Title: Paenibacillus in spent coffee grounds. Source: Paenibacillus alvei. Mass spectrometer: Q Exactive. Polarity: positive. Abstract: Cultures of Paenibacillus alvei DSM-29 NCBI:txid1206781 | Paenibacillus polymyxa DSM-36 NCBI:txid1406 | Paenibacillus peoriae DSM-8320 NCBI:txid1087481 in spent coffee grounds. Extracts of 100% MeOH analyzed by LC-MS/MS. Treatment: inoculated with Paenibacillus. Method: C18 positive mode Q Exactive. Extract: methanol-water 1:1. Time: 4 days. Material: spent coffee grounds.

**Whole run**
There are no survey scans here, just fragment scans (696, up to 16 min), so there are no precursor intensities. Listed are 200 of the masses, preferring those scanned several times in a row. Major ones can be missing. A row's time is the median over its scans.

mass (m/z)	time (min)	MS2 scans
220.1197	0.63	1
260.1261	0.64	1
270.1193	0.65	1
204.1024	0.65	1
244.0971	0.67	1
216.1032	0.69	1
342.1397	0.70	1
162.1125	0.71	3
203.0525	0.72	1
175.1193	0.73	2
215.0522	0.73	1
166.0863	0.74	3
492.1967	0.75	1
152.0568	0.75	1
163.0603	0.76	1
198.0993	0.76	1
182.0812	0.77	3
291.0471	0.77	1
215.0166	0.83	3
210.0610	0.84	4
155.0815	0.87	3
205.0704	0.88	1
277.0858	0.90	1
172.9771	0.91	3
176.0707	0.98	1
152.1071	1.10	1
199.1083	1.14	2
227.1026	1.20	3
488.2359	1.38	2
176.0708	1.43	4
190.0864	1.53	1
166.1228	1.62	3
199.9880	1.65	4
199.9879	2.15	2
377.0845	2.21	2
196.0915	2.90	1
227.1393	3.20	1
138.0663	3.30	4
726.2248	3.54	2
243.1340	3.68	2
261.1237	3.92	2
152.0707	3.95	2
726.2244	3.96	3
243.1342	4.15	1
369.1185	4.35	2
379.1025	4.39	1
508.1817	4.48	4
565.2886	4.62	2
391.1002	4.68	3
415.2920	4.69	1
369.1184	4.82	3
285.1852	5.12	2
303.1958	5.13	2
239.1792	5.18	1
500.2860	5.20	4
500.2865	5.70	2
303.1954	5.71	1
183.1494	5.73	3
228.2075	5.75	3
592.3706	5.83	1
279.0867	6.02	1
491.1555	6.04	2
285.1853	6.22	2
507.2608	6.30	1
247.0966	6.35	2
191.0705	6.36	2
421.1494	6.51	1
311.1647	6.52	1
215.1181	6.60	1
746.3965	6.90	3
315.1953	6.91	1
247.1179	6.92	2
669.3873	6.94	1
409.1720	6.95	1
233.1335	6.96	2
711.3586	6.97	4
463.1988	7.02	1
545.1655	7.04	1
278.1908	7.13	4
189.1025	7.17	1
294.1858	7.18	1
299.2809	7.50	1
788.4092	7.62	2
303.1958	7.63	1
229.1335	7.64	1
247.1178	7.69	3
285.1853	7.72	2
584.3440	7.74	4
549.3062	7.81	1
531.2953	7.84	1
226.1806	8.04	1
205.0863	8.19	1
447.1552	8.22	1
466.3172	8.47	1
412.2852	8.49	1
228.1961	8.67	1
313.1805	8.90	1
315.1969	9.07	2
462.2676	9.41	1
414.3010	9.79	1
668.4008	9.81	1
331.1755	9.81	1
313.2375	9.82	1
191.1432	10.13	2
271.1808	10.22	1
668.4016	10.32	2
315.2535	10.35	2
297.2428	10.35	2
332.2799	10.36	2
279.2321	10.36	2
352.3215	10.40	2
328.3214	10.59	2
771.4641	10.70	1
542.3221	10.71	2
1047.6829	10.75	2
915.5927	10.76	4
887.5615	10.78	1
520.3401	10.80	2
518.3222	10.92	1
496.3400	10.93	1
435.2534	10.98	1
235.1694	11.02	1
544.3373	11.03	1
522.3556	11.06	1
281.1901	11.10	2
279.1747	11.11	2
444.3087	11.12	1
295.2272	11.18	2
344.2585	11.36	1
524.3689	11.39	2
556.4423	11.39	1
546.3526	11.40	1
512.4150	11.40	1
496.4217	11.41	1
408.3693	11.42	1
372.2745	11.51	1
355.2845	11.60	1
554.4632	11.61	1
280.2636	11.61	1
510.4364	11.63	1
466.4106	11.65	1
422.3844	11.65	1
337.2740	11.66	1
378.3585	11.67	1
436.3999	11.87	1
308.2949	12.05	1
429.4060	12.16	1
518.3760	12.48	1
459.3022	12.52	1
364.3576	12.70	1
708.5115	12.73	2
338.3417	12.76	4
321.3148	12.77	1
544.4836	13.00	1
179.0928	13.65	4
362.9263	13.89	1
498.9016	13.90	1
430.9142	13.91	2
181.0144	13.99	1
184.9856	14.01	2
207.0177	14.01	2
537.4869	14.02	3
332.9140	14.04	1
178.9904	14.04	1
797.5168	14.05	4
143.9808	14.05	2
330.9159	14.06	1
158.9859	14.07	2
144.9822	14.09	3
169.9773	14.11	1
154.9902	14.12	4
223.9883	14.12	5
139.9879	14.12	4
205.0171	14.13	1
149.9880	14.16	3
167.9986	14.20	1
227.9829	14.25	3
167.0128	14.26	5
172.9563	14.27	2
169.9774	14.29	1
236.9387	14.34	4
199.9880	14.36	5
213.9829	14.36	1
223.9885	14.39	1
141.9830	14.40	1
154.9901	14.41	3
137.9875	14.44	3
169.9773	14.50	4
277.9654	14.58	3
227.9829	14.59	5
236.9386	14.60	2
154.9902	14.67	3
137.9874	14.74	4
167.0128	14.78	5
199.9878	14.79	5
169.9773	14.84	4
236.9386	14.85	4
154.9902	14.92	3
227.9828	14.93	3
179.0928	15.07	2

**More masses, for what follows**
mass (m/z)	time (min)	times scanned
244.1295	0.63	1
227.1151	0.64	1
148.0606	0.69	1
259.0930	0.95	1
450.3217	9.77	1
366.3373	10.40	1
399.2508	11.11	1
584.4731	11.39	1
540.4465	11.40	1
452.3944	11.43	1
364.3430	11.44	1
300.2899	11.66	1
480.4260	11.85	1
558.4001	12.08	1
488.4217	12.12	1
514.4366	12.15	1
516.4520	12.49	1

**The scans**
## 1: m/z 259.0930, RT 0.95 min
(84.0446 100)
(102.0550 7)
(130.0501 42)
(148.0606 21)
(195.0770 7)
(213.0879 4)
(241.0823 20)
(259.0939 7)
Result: Neutral losses: H2O to 241.0823, C5H7NO3 to 130.0501. Tentatively Glu-glu, NC(CCC(=O)O)C(=O)NC(CCC(=O)O)C(=O)O or a related isomer (C10H16N2O7, [M+H-H2O]+). Estimated probability 0.54. Class: Carboxylic acids and derivatives.

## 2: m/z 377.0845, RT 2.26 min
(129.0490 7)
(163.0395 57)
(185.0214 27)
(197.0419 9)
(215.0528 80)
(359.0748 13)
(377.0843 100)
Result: C16H18O9, seen as [M+Na]+. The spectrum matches Chlorogenic Acid, c1(O)cc(C=CC(=O)OC2CC(O)(C(=O)O)CC(O)C2O)ccc1O (MSI level 2). Class: Organooxygen compounds.

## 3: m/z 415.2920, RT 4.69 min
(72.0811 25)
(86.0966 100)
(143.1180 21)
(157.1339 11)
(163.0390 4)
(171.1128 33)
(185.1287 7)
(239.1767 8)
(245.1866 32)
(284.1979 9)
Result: Fragment formulas: 245.1866 C12H25N2O3+, 171.1128 C8H15N2O2+, 86.0966 C5H12N+, 72.0811 C4H10N+. Tentatively CC(C)CC(NC(=O)C(CC(C)C)NC(=O)C(NC(=O)C(C)N)C(C)C)C(=O)O or a related isomer (C20H38N4O5, [M+H]+). Estimated probability 0.51. Class: Polypeptides.

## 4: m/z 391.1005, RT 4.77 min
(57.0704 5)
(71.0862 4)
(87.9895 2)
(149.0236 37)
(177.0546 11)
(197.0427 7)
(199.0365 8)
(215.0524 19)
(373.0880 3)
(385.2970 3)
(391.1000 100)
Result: Tentative: 3-O-Feruloylquinic acid (C17H20O9, [M+Na]+), COc1cc(C=CC(=O)OC2CC(O)(C(=O)O)CC(O)C2O)ccc1O, or a close isomer.

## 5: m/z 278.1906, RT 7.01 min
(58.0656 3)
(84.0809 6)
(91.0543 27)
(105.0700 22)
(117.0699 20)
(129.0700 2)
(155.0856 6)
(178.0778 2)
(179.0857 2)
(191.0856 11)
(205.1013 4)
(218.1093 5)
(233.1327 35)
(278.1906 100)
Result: Amitriptyline, C20H23N, [M+H]+, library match (level 2). SMILES CN(C)CCC=C1c2ccccc2CCc2ccccc21 Stereochemistry is not determined.

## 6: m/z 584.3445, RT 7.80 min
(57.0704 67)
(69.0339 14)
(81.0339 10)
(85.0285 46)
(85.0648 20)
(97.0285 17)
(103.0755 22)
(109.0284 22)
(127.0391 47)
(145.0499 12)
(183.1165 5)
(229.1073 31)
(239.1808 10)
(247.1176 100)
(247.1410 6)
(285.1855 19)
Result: Tentatively C=C1C2CCC3C4(C)CC(OC5OC(COC(=O)CC(C)C)C(O)C(O)C5O)CC(C(=O)O)C4CCC3(C2)C1O or a related isomer (C30H46O10, [M+NH4]+). Estimated probability 0.51. Class: Prenol lipids.
Structure candidates for C30H46O10 [M+NH4]+, most likely first:
C=C1C2CCC3C4(C)CC(OC5OC(COC(=O)CC(C)C)C(O)C(O)C5O)CC(C(=O)O)C4CCC3(C2)C1O: 0.31
C=C1C2CCC3C4(C)CC(OC5OC(CO)C(O)C(O)C5OC(=O)CC(C)C)CC(C(=O)O)C4CCC3(C2)C1O: 0.30
not listed: 0.39

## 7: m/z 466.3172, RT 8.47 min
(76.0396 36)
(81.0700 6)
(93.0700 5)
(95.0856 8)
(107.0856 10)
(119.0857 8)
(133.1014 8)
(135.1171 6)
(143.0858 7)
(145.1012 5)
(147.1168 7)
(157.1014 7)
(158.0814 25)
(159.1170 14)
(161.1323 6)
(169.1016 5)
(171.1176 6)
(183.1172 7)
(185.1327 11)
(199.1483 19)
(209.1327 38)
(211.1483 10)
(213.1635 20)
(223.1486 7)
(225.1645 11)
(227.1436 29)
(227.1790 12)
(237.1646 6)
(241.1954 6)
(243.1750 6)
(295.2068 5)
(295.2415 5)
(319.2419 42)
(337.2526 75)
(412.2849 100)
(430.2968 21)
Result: Fragments: 412.2849 C26H38NO3+, 337.2526 C24H33O+, 319.2419 C24H31+. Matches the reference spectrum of glycocholic acid. Formula C26H43NO6, ion [M+H]+, structure C1(O)CCC2(C)C(C1)CC(O)C1C2CC(O)C2(C)C(C(C)CCC(=O)NCC(=O)O)CCC12. Belongs to Lipids and lipid-like molecules / Steroids and steroid derivatives.

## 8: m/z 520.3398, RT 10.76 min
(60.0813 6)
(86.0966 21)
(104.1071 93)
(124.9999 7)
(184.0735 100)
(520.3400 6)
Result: lysophosphatidylcholine; LPC 18:2; C26H50NO7P; [M+H]+.

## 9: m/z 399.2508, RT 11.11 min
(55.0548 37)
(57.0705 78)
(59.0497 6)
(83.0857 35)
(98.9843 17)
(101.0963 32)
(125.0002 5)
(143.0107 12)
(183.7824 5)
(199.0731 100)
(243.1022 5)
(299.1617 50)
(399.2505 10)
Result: C18H39O7P, seen as [M+H]+; assigned to Tri(butoxyethyl)phosphate, CCCCOCCOP(=O)(OCCOCCCC)OCCOCCCC. Estimated probability 0.97. Class: Organic phosphoric acids and derivatives.
Structure candidates for C18H39O7P [M+H]+, most likely first:
Tri(butoxyethyl)phosphate, CCCCOCCOP(=O)(OCCOCCCC)OCCOCCCC: 0.97
not listed: 0.03

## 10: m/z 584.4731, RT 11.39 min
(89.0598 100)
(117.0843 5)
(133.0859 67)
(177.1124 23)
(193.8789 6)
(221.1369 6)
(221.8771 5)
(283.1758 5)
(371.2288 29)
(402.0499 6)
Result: Tentatively CCCCCCCCCCCCCCOCCOCCOCCOCCOCCOCCOCCOCCO or a related isomer (C30H62O9, [M+NH4]+). Estimated probability 0.60. Class: Organooxygen compounds.

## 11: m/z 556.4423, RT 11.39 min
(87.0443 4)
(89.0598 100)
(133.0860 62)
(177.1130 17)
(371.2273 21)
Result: Assigned ions: 133.0860 C6H13O3+, 89.0598 C4H9O2+. [M+NH4]+ of C28H58O9; probably Octaethylene glycol monododecyl ether, CCCCCCCCCCCCOCCOCCOCCOCCOCCOCCOCCOCCO or a near isomer. Estimated probability 0.75.

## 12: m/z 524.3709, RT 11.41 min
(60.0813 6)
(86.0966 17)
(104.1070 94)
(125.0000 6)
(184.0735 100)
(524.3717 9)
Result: [M+H]+ of LPC 18:0, C26H54NO7P (rule-based lipid annotation). Branching and the place of the chain on the backbone are not determined.

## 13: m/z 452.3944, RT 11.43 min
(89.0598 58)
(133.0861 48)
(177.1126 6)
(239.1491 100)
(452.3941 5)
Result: [M+NH4]+ of C24H50O6; probably CCCCCCCCCCCCCCOCCOCCOCCOCCOCCO or a near isomer. Estimated probability 0.74.

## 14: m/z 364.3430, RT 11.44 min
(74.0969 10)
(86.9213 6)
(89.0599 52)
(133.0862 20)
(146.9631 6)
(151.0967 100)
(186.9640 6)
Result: Tentatively 2-[2-(2-tetradecoxyethoxy)ethoxy]ethanol, CCCCCCCCCCCCCCOCCOCCOCCO or a related isomer (C20H42O4, [M+NH4]+). Estimated probability 0.58. Class: Organooxygen compounds.

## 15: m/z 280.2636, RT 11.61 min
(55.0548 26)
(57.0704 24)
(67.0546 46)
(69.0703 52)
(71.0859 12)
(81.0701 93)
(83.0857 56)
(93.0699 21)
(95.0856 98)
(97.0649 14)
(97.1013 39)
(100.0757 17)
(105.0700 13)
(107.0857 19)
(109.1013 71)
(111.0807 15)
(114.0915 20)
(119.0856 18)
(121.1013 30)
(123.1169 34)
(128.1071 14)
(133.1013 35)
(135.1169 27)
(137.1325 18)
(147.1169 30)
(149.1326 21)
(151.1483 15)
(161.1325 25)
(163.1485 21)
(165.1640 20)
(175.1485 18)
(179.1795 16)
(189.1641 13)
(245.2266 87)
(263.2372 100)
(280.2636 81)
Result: Neutral losses: NH3 to 263.2372, H2O + NH3 to 245.2266. Assigned product ions: 263.2372 C18H31O+, 245.2266 C18H29+, 109.1013 C8H13+, 95.0856 C7H11+, 83.0857 C6H11+, 81.0701 C6H9+. A weak lead: FA 18:2 amide, C18H33NO, [M+H]+. Estimated probability 0.66.

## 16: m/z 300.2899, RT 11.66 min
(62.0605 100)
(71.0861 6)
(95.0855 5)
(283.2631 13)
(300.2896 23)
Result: [M+H]+ of Palmitoylethanolamide (C18H37NO2); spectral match. CCCCCCCCCCCCCCCC(=O)NCCO In shorthand, NAE 16:0. The spectrum does not place double bonds or branches. Compound class: Organic acids and derivatives > Carboximidic acids and derivatives.

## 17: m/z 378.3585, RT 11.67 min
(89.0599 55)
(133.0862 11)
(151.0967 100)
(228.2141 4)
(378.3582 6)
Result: Tentatively 2-[2-(2-pentadecoxyethoxy)ethoxy]ethanol, CCCCCCCCCCCCCCCOCCOCCOCCO or a related isomer (C21H44O4, [M+NH4]+). Estimated probability 0.63. Class: Organooxygen compounds.

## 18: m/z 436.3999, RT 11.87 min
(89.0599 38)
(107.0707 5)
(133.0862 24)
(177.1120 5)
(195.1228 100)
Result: Tentatively 2-[2-[2-(2-hexadecoxyethoxy)ethoxy]ethoxy]ethanol, CCCCCCCCCCCCCCCCOCCOCCOCCOCCO or a related isomer (C24H50O5, [M+NH4]+). Estimated probability 0.52. Class: Organooxygen compounds.

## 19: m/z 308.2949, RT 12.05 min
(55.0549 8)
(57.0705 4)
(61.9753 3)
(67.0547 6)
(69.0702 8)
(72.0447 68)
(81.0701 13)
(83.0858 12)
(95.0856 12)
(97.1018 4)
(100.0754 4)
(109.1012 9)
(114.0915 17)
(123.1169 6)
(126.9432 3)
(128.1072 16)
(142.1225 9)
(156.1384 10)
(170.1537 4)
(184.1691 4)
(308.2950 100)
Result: Fragments: 128.1072 C7H14NO+, 114.0915 C6H12NO+, 81.0701 C6H9+, 72.0447 C3H6NO+. A weak lead: FA 18:2 amide of dimethylamine, C20H37NO, [M+H]+. Estimated probability 0.59.

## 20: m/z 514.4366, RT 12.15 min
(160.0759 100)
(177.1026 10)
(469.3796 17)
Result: Neutral losses: C2H7N to 469.3796. Peaks explained: 469.3796 C30H49N2O2+, 177.1026 C10H13N2O+, 160.0759 C10H10NO+. A weak lead: FA 22:1 amide of serotonin, C32H52N2O2, [M+NH4]+. Estimated probability 0.64.

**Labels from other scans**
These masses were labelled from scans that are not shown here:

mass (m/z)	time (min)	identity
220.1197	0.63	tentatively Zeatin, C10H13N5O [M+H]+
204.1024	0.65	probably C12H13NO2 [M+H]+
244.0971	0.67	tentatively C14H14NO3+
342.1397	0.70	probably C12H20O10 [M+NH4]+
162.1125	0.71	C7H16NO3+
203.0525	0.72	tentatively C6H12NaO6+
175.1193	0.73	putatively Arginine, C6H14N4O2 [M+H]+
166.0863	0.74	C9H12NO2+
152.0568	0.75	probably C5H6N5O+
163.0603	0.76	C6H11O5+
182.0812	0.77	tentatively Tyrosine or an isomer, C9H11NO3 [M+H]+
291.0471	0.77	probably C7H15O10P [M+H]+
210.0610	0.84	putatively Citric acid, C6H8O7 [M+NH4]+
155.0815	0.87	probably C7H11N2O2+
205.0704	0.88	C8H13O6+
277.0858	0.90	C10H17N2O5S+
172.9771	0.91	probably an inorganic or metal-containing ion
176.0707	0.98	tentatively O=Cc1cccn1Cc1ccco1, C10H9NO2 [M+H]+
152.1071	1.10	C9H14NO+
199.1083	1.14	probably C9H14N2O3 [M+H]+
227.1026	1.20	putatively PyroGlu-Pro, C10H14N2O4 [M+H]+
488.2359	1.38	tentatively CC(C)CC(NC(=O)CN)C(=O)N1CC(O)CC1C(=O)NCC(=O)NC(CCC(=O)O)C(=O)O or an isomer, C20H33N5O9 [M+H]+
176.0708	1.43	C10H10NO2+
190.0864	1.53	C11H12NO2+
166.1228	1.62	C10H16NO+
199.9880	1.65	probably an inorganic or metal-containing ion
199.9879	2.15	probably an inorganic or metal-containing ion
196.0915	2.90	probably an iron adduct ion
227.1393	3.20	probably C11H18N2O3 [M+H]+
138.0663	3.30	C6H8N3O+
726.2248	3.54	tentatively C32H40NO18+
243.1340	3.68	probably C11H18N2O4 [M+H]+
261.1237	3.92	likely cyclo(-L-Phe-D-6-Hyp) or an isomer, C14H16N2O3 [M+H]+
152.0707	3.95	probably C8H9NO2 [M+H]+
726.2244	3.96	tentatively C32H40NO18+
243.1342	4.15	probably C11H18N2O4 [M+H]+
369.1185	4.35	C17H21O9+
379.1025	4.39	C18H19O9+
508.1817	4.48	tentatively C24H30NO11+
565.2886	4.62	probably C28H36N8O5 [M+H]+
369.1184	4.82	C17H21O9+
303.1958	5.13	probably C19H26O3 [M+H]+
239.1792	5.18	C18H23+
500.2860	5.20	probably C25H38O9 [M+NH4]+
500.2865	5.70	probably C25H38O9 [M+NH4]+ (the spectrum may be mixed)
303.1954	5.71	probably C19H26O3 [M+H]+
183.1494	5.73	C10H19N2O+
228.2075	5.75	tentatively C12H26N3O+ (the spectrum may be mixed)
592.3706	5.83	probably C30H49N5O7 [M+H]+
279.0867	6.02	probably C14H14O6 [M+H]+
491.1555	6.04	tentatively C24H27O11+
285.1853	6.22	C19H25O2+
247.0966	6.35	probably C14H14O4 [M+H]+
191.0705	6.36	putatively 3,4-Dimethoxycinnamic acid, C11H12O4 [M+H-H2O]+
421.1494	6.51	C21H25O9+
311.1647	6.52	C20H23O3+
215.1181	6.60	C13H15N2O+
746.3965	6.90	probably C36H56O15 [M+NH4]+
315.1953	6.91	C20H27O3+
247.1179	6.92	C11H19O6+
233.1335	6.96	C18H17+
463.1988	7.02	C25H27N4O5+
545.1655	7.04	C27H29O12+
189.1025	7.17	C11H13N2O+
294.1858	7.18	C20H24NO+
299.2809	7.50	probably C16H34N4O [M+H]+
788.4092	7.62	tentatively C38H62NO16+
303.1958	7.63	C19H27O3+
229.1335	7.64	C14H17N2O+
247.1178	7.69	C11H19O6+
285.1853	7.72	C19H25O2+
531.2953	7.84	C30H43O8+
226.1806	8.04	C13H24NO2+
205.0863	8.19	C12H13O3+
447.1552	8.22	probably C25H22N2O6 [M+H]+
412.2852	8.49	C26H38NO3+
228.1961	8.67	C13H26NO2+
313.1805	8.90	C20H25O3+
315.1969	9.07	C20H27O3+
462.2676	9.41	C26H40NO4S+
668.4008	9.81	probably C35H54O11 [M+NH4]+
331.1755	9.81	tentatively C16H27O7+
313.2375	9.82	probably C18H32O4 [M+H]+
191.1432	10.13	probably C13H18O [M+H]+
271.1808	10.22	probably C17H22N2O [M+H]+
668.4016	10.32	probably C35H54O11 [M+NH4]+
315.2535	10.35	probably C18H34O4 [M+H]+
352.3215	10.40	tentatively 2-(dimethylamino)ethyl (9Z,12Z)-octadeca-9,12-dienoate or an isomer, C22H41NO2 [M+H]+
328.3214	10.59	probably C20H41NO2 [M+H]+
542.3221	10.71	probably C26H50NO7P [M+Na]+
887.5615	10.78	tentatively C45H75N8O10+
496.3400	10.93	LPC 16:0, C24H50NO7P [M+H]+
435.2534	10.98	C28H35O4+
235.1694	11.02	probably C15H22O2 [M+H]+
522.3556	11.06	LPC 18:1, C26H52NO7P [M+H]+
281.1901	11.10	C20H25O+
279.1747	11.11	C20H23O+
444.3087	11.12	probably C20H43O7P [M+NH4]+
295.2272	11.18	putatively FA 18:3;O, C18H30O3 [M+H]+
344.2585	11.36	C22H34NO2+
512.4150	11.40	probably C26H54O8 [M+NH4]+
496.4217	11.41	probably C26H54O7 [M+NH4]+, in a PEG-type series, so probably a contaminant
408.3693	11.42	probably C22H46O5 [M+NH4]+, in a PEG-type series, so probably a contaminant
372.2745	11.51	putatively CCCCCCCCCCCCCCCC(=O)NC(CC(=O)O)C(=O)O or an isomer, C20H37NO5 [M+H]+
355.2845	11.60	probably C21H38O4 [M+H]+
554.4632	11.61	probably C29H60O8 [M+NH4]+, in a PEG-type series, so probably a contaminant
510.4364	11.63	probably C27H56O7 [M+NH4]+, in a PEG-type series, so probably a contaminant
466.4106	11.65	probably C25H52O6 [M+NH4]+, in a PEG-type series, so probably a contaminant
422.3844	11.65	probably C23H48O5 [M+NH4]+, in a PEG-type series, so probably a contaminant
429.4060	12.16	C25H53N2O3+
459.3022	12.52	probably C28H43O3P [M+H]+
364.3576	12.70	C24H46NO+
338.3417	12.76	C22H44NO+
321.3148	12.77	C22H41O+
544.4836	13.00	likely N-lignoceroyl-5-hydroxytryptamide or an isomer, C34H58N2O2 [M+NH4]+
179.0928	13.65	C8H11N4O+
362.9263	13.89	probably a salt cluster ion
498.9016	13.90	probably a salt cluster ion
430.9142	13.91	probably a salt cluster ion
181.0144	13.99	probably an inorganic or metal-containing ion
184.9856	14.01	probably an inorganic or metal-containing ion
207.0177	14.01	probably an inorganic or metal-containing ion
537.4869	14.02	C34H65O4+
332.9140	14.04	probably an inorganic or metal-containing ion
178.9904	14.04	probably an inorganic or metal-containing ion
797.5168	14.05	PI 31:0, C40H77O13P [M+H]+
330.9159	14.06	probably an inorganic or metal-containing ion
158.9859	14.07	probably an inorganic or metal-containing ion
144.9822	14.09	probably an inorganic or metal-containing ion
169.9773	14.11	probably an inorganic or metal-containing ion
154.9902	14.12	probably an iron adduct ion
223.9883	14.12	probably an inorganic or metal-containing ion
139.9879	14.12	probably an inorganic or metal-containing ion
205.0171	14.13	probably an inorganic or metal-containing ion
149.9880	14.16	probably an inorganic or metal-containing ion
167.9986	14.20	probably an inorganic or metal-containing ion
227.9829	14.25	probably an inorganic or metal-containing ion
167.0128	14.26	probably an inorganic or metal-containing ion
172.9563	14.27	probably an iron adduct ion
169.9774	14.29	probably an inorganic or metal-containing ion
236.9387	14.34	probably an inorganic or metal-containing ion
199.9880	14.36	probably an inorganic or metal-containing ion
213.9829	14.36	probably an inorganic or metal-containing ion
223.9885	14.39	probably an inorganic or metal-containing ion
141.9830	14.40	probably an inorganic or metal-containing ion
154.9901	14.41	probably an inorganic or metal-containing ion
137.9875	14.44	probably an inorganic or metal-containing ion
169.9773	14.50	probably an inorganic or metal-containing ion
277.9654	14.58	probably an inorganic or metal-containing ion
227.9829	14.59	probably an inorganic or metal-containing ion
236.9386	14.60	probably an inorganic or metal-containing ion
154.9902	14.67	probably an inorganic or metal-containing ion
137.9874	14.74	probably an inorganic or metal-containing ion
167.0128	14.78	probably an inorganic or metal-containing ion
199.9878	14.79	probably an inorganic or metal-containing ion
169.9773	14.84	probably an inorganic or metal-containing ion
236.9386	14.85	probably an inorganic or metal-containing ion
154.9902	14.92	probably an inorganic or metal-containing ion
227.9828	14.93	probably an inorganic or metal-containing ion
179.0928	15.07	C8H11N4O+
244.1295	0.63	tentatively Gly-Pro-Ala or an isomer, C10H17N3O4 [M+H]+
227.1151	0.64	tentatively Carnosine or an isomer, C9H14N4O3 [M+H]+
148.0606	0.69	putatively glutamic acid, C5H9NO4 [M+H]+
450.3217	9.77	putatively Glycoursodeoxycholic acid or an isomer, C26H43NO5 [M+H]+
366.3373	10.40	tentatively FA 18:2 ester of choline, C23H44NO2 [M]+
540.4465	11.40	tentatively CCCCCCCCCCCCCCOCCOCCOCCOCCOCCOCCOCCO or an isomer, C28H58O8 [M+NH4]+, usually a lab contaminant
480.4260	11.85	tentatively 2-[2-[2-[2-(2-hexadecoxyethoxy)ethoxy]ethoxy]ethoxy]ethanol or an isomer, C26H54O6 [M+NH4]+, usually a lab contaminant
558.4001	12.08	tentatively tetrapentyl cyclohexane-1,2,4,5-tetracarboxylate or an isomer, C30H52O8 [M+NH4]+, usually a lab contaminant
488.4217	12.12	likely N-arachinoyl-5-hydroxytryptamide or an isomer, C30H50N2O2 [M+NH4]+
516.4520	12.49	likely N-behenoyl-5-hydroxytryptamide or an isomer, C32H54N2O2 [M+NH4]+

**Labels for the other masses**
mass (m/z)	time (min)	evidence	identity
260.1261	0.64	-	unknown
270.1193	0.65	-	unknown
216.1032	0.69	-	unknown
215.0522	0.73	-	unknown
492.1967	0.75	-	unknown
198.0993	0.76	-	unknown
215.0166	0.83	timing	probably [M+Na]+ of the molecule that gives 210.0610 (putatively Citric acid)
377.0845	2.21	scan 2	putatively Chlorogenic Acid, C16H18O9 [M+Na]+
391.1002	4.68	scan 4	tentatively 3-O-Feruloylquinic acid or an isomer, C17H20O9 [M+Na]+
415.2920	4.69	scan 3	tentatively CC(C)CC(NC(=O)C(CC(C)C)NC(=O)C(NC(=O)C(C)N)C(C)C)C(=O)O or an isomer, C20H38N4O5 [M+H]+
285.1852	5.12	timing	probably [M+H-H2O]+ of the molecule that gives 303.1958 (C19H26O3)
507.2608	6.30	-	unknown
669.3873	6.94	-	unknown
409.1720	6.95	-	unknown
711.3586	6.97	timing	probably [M+H-H2O]+ of the molecule that gives 746.3965 (C36H56O15)
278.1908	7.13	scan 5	putatively Amitriptyline, C20H23N [M+H]+
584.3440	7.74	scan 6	tentatively C=C1C2CCC3C4(C)CC(OC5OC(COC(=O)CC(C)C)C(O)C(O)C5O)CC(C(=O)O)C4CCC3(C2)C1O or an isomer, C30H46O10 [M+NH4]+
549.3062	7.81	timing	probably [M+H-H2O]+ of the molecule that gives 584.3440 (C30H46O10)
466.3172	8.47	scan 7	putatively glycocholic acid, C26H43NO6 [M+H]+
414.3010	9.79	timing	probably [M+H-2H2O]+ of the molecule that gives 450.3217 (putatively Glycoursodeoxycholic acid or an isomer)
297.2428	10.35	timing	probably [M+H-H2O]+ of the molecule that gives 315.2535 (C18H34O4)
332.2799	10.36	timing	probably [M+NH4]+ of the molecule that gives 315.2535 (C18H34O4)
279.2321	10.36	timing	probably [M+H-2H2O]+ of the molecule that gives 315.2535 (C18H34O4)
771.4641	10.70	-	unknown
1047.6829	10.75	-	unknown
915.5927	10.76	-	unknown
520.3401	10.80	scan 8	LPC 18:2, C26H50NO7P [M+H]+
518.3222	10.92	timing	probably [M+Na]+ of the molecule that gives 496.3400 (LPC 16:0)
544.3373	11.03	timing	probably [M+Na]+ of the molecule that gives 522.3556 (LPC 18:1)
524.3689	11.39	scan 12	LPC 18:0, C26H54NO7P [M+H]+
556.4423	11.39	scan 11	likely Octaethylene glycol monododecyl ether or an isomer, C28H58O9 [M+NH4]+, usually a lab contaminant
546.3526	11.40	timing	probably [M+Na]+ of the molecule that gives 524.3689 (LPC 18:0)
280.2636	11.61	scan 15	tentatively FA 18:2 amide, C18H33NO [M+H]+
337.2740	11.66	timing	probably [M+H-H2O]+ of the molecule that gives 355.2845 (C21H38O4)
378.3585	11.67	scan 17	tentatively 2-[2-(2-pentadecoxyethoxy)ethoxy]ethanol or an isomer, C21H44O4 [M+NH4]+, usually a lab contaminant
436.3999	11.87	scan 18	tentatively 2-[2-[2-(2-hexadecoxyethoxy)ethoxy]ethoxy]ethanol or an isomer, C24H50O5 [M+NH4]+, usually a lab contaminant
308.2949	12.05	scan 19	tentatively FA 18:2 amide of dimethylamine, C20H37NO [M+H]+
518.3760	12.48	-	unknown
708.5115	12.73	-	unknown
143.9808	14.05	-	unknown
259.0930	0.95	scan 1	tentatively Glu-glu or an isomer, C10H16N2O7 [M+H-H2O]+
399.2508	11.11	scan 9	Tri(butoxyethyl)phosphate, C18H39O7P [M+H]+, usually a lab contaminant
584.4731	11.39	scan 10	tentatively CCCCCCCCCCCCCCOCCOCCOCCOCCOCCOCCOCCOCCO or an isomer, C30H62O9 [M+NH4]+, usually a lab contaminant
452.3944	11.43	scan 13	likely CCCCCCCCCCCCCCOCCOCCOCCOCCOCCO or an isomer, C24H50O6 [M+NH4]+, usually a lab contaminant
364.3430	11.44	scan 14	tentatively 2-[2-(2-tetradecoxyethoxy)ethoxy]ethanol or an isomer, C20H42O4 [M+NH4]+, usually a lab contaminant
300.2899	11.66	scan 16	putatively Palmitoylethanolamide or an isomer, C18H37NO2 [M+H]+
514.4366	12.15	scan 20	tentatively FA 22:1 amide of serotonin, C32H52N2O2 [M+NH4]+

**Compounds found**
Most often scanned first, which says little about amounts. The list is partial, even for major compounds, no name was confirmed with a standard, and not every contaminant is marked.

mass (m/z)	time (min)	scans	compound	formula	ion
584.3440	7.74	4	tentatively C=C1C2CCC3C4(C)CC(OC5OC(COC(=O)CC(C)C)C(O)C(O)C5O)CC(C(=O)O)C4CCC3(C2)C1O or an isomer	C30H46O10	[M+NH4]+
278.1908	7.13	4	putatively Amitriptyline	C20H23N	[M+H]+
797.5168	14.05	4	PI 31:0	C40H77O13P	[M+H]+
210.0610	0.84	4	putatively Citric acid	C6H8O7	[M+NH4]+
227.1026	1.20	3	putatively PyroGlu-Pro	C10H14N2O4	[M+H]+
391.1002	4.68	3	tentatively 3-O-Feruloylquinic acid or an isomer	C17H20O9	[M+Na]+
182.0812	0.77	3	tentatively Tyrosine or an isomer	C9H11NO3	[M+H]+
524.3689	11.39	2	LPC 18:0	C26H54NO7P	[M+H]+
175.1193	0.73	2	putatively Arginine	C6H14N4O2	[M+H]+
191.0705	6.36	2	putatively 3,4-Dimethoxycinnamic acid	C11H12O4	[M+H-H2O]+
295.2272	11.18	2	putatively FA 18:3;O	C18H30O3	[M+H]+
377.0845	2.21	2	putatively Chlorogenic Acid	C16H18O9	[M+Na]+
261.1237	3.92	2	likely cyclo(-L-Phe-D-6-Hyp) or an isomer	C14H16N2O3	[M+H]+
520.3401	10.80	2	LPC 18:2	C26H50NO7P	[M+H]+
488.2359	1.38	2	tentatively CC(C)CC(NC(=O)CN)C(=O)N1CC(O)CC1C(=O)NCC(=O)NC(CCC(=O)O)C(=O)O or an isomer	C20H33N5O9	[M+H]+
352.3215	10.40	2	tentatively 2-(dimethylamino)ethyl (9Z,12Z)-octadeca-9,12-dienoate or an isomer	C22H41NO2	[M+H]+
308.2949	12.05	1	tentatively FA 18:2 amide of dimethylamine	C20H37NO	[M+H]+
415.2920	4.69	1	tentatively CC(C)CC(NC(=O)C(CC(C)C)NC(=O)C(NC(=O)C(C)N)C(C)C)C(=O)O or an isomer	C20H38N4O5	[M+H]+
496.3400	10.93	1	LPC 16:0	C24H50NO7P	[M+H]+
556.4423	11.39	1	likely Octaethylene glycol monododecyl ether or an isomer, usually a lab contaminant	C28H58O9	[M+NH4]+
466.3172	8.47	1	putatively glycocholic acid	C26H43NO6	[M+H]+
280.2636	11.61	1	tentatively FA 18:2 amide	C18H33NO	[M+H]+
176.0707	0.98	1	tentatively O=Cc1cccn1Cc1ccco1	C10H9NO2	[M+H]+
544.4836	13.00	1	likely N-lignoceroyl-5-hydroxytryptamide or an isomer	C34H58N2O2	[M+NH4]+
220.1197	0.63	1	tentatively Zeatin	C10H13N5O	[M+H]+
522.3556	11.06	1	LPC 18:1	C26H52NO7P	[M+H]+
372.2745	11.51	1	putatively CCCCCCCCCCCCCCCC(=O)NC(CC(=O)O)C(=O)O or an isomer	C20H37NO5	[M+H]+
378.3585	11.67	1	tentatively 2-[2-(2-pentadecoxyethoxy)ethoxy]ethanol or an isomer, usually a lab contaminant	C21H44O4	[M+NH4]+
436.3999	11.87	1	tentatively 2-[2-[2-(2-hexadecoxyethoxy)ethoxy]ethoxy]ethanol or an isomer, usually a lab contaminant	C24H50O5	[M+NH4]+
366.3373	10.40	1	tentatively FA 18:2 ester of choline	C23H44NO2	[M]+
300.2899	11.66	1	putatively Palmitoylethanolamide or an isomer	C18H37NO2	[M+H]+
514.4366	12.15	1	tentatively FA 22:1 amide of serotonin	C32H52N2O2	[M+NH4]+
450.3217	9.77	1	putatively Glycoursodeoxycholic acid or an isomer	C26H43NO5	[M+H]+
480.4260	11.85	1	tentatively 2-[2-[2-[2-(2-hexadecoxyethoxy)ethoxy]ethoxy]ethoxy]ethanol or an isomer, usually a lab contaminant	C26H54O6	[M+NH4]+
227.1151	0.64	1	tentatively Carnosine or an isomer	C9H14N4O3	[M+H]+
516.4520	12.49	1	likely N-behenoyl-5-hydroxytryptamide or an isomer	C32H54N2O2	[M+NH4]+
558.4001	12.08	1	tentatively tetrapentyl cyclohexane-1,2,4,5-tetracarboxylate or an isomer, usually a lab contaminant	C30H52O8	[M+NH4]+
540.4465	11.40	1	tentatively CCCCCCCCCCCCCCOCCOCCOCCOCCOCCOCCOCCO or an isomer, usually a lab contaminant	C28H58O8	[M+NH4]+
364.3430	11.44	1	tentatively 2-[2-(2-tetradecoxyethoxy)ethoxy]ethanol or an isomer, usually a lab contaminant	C20H42O4	[M+NH4]+
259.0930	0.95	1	tentatively Glu-glu or an isomer	C10H16N2O7	[M+H-H2O]+
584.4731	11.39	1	tentatively CCCCCCCCCCCCCCOCCOCCOCCOCCOCCOCCOCCOCCO or an isomer, usually a lab contaminant	C30H62O9	[M+NH4]+
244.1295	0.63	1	tentatively Gly-Pro-Ala or an isomer	C10H17N3O4	[M+H]+
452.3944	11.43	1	likely CCCCCCCCCCCCCCOCCOCCOCCOCCOCCO or an isomer, usually a lab contaminant	C24H50O6	[M+NH4]+
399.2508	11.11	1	Tri(butoxyethyl)phosphate, usually a lab contaminant	C18H39O7P	[M+H]+
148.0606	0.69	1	putatively glutamic acid	C5H9NO4	[M+H]+
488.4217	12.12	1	likely N-arachinoyl-5-hydroxytryptamide or an isomer	C30H50N2O2	[M+NH4]+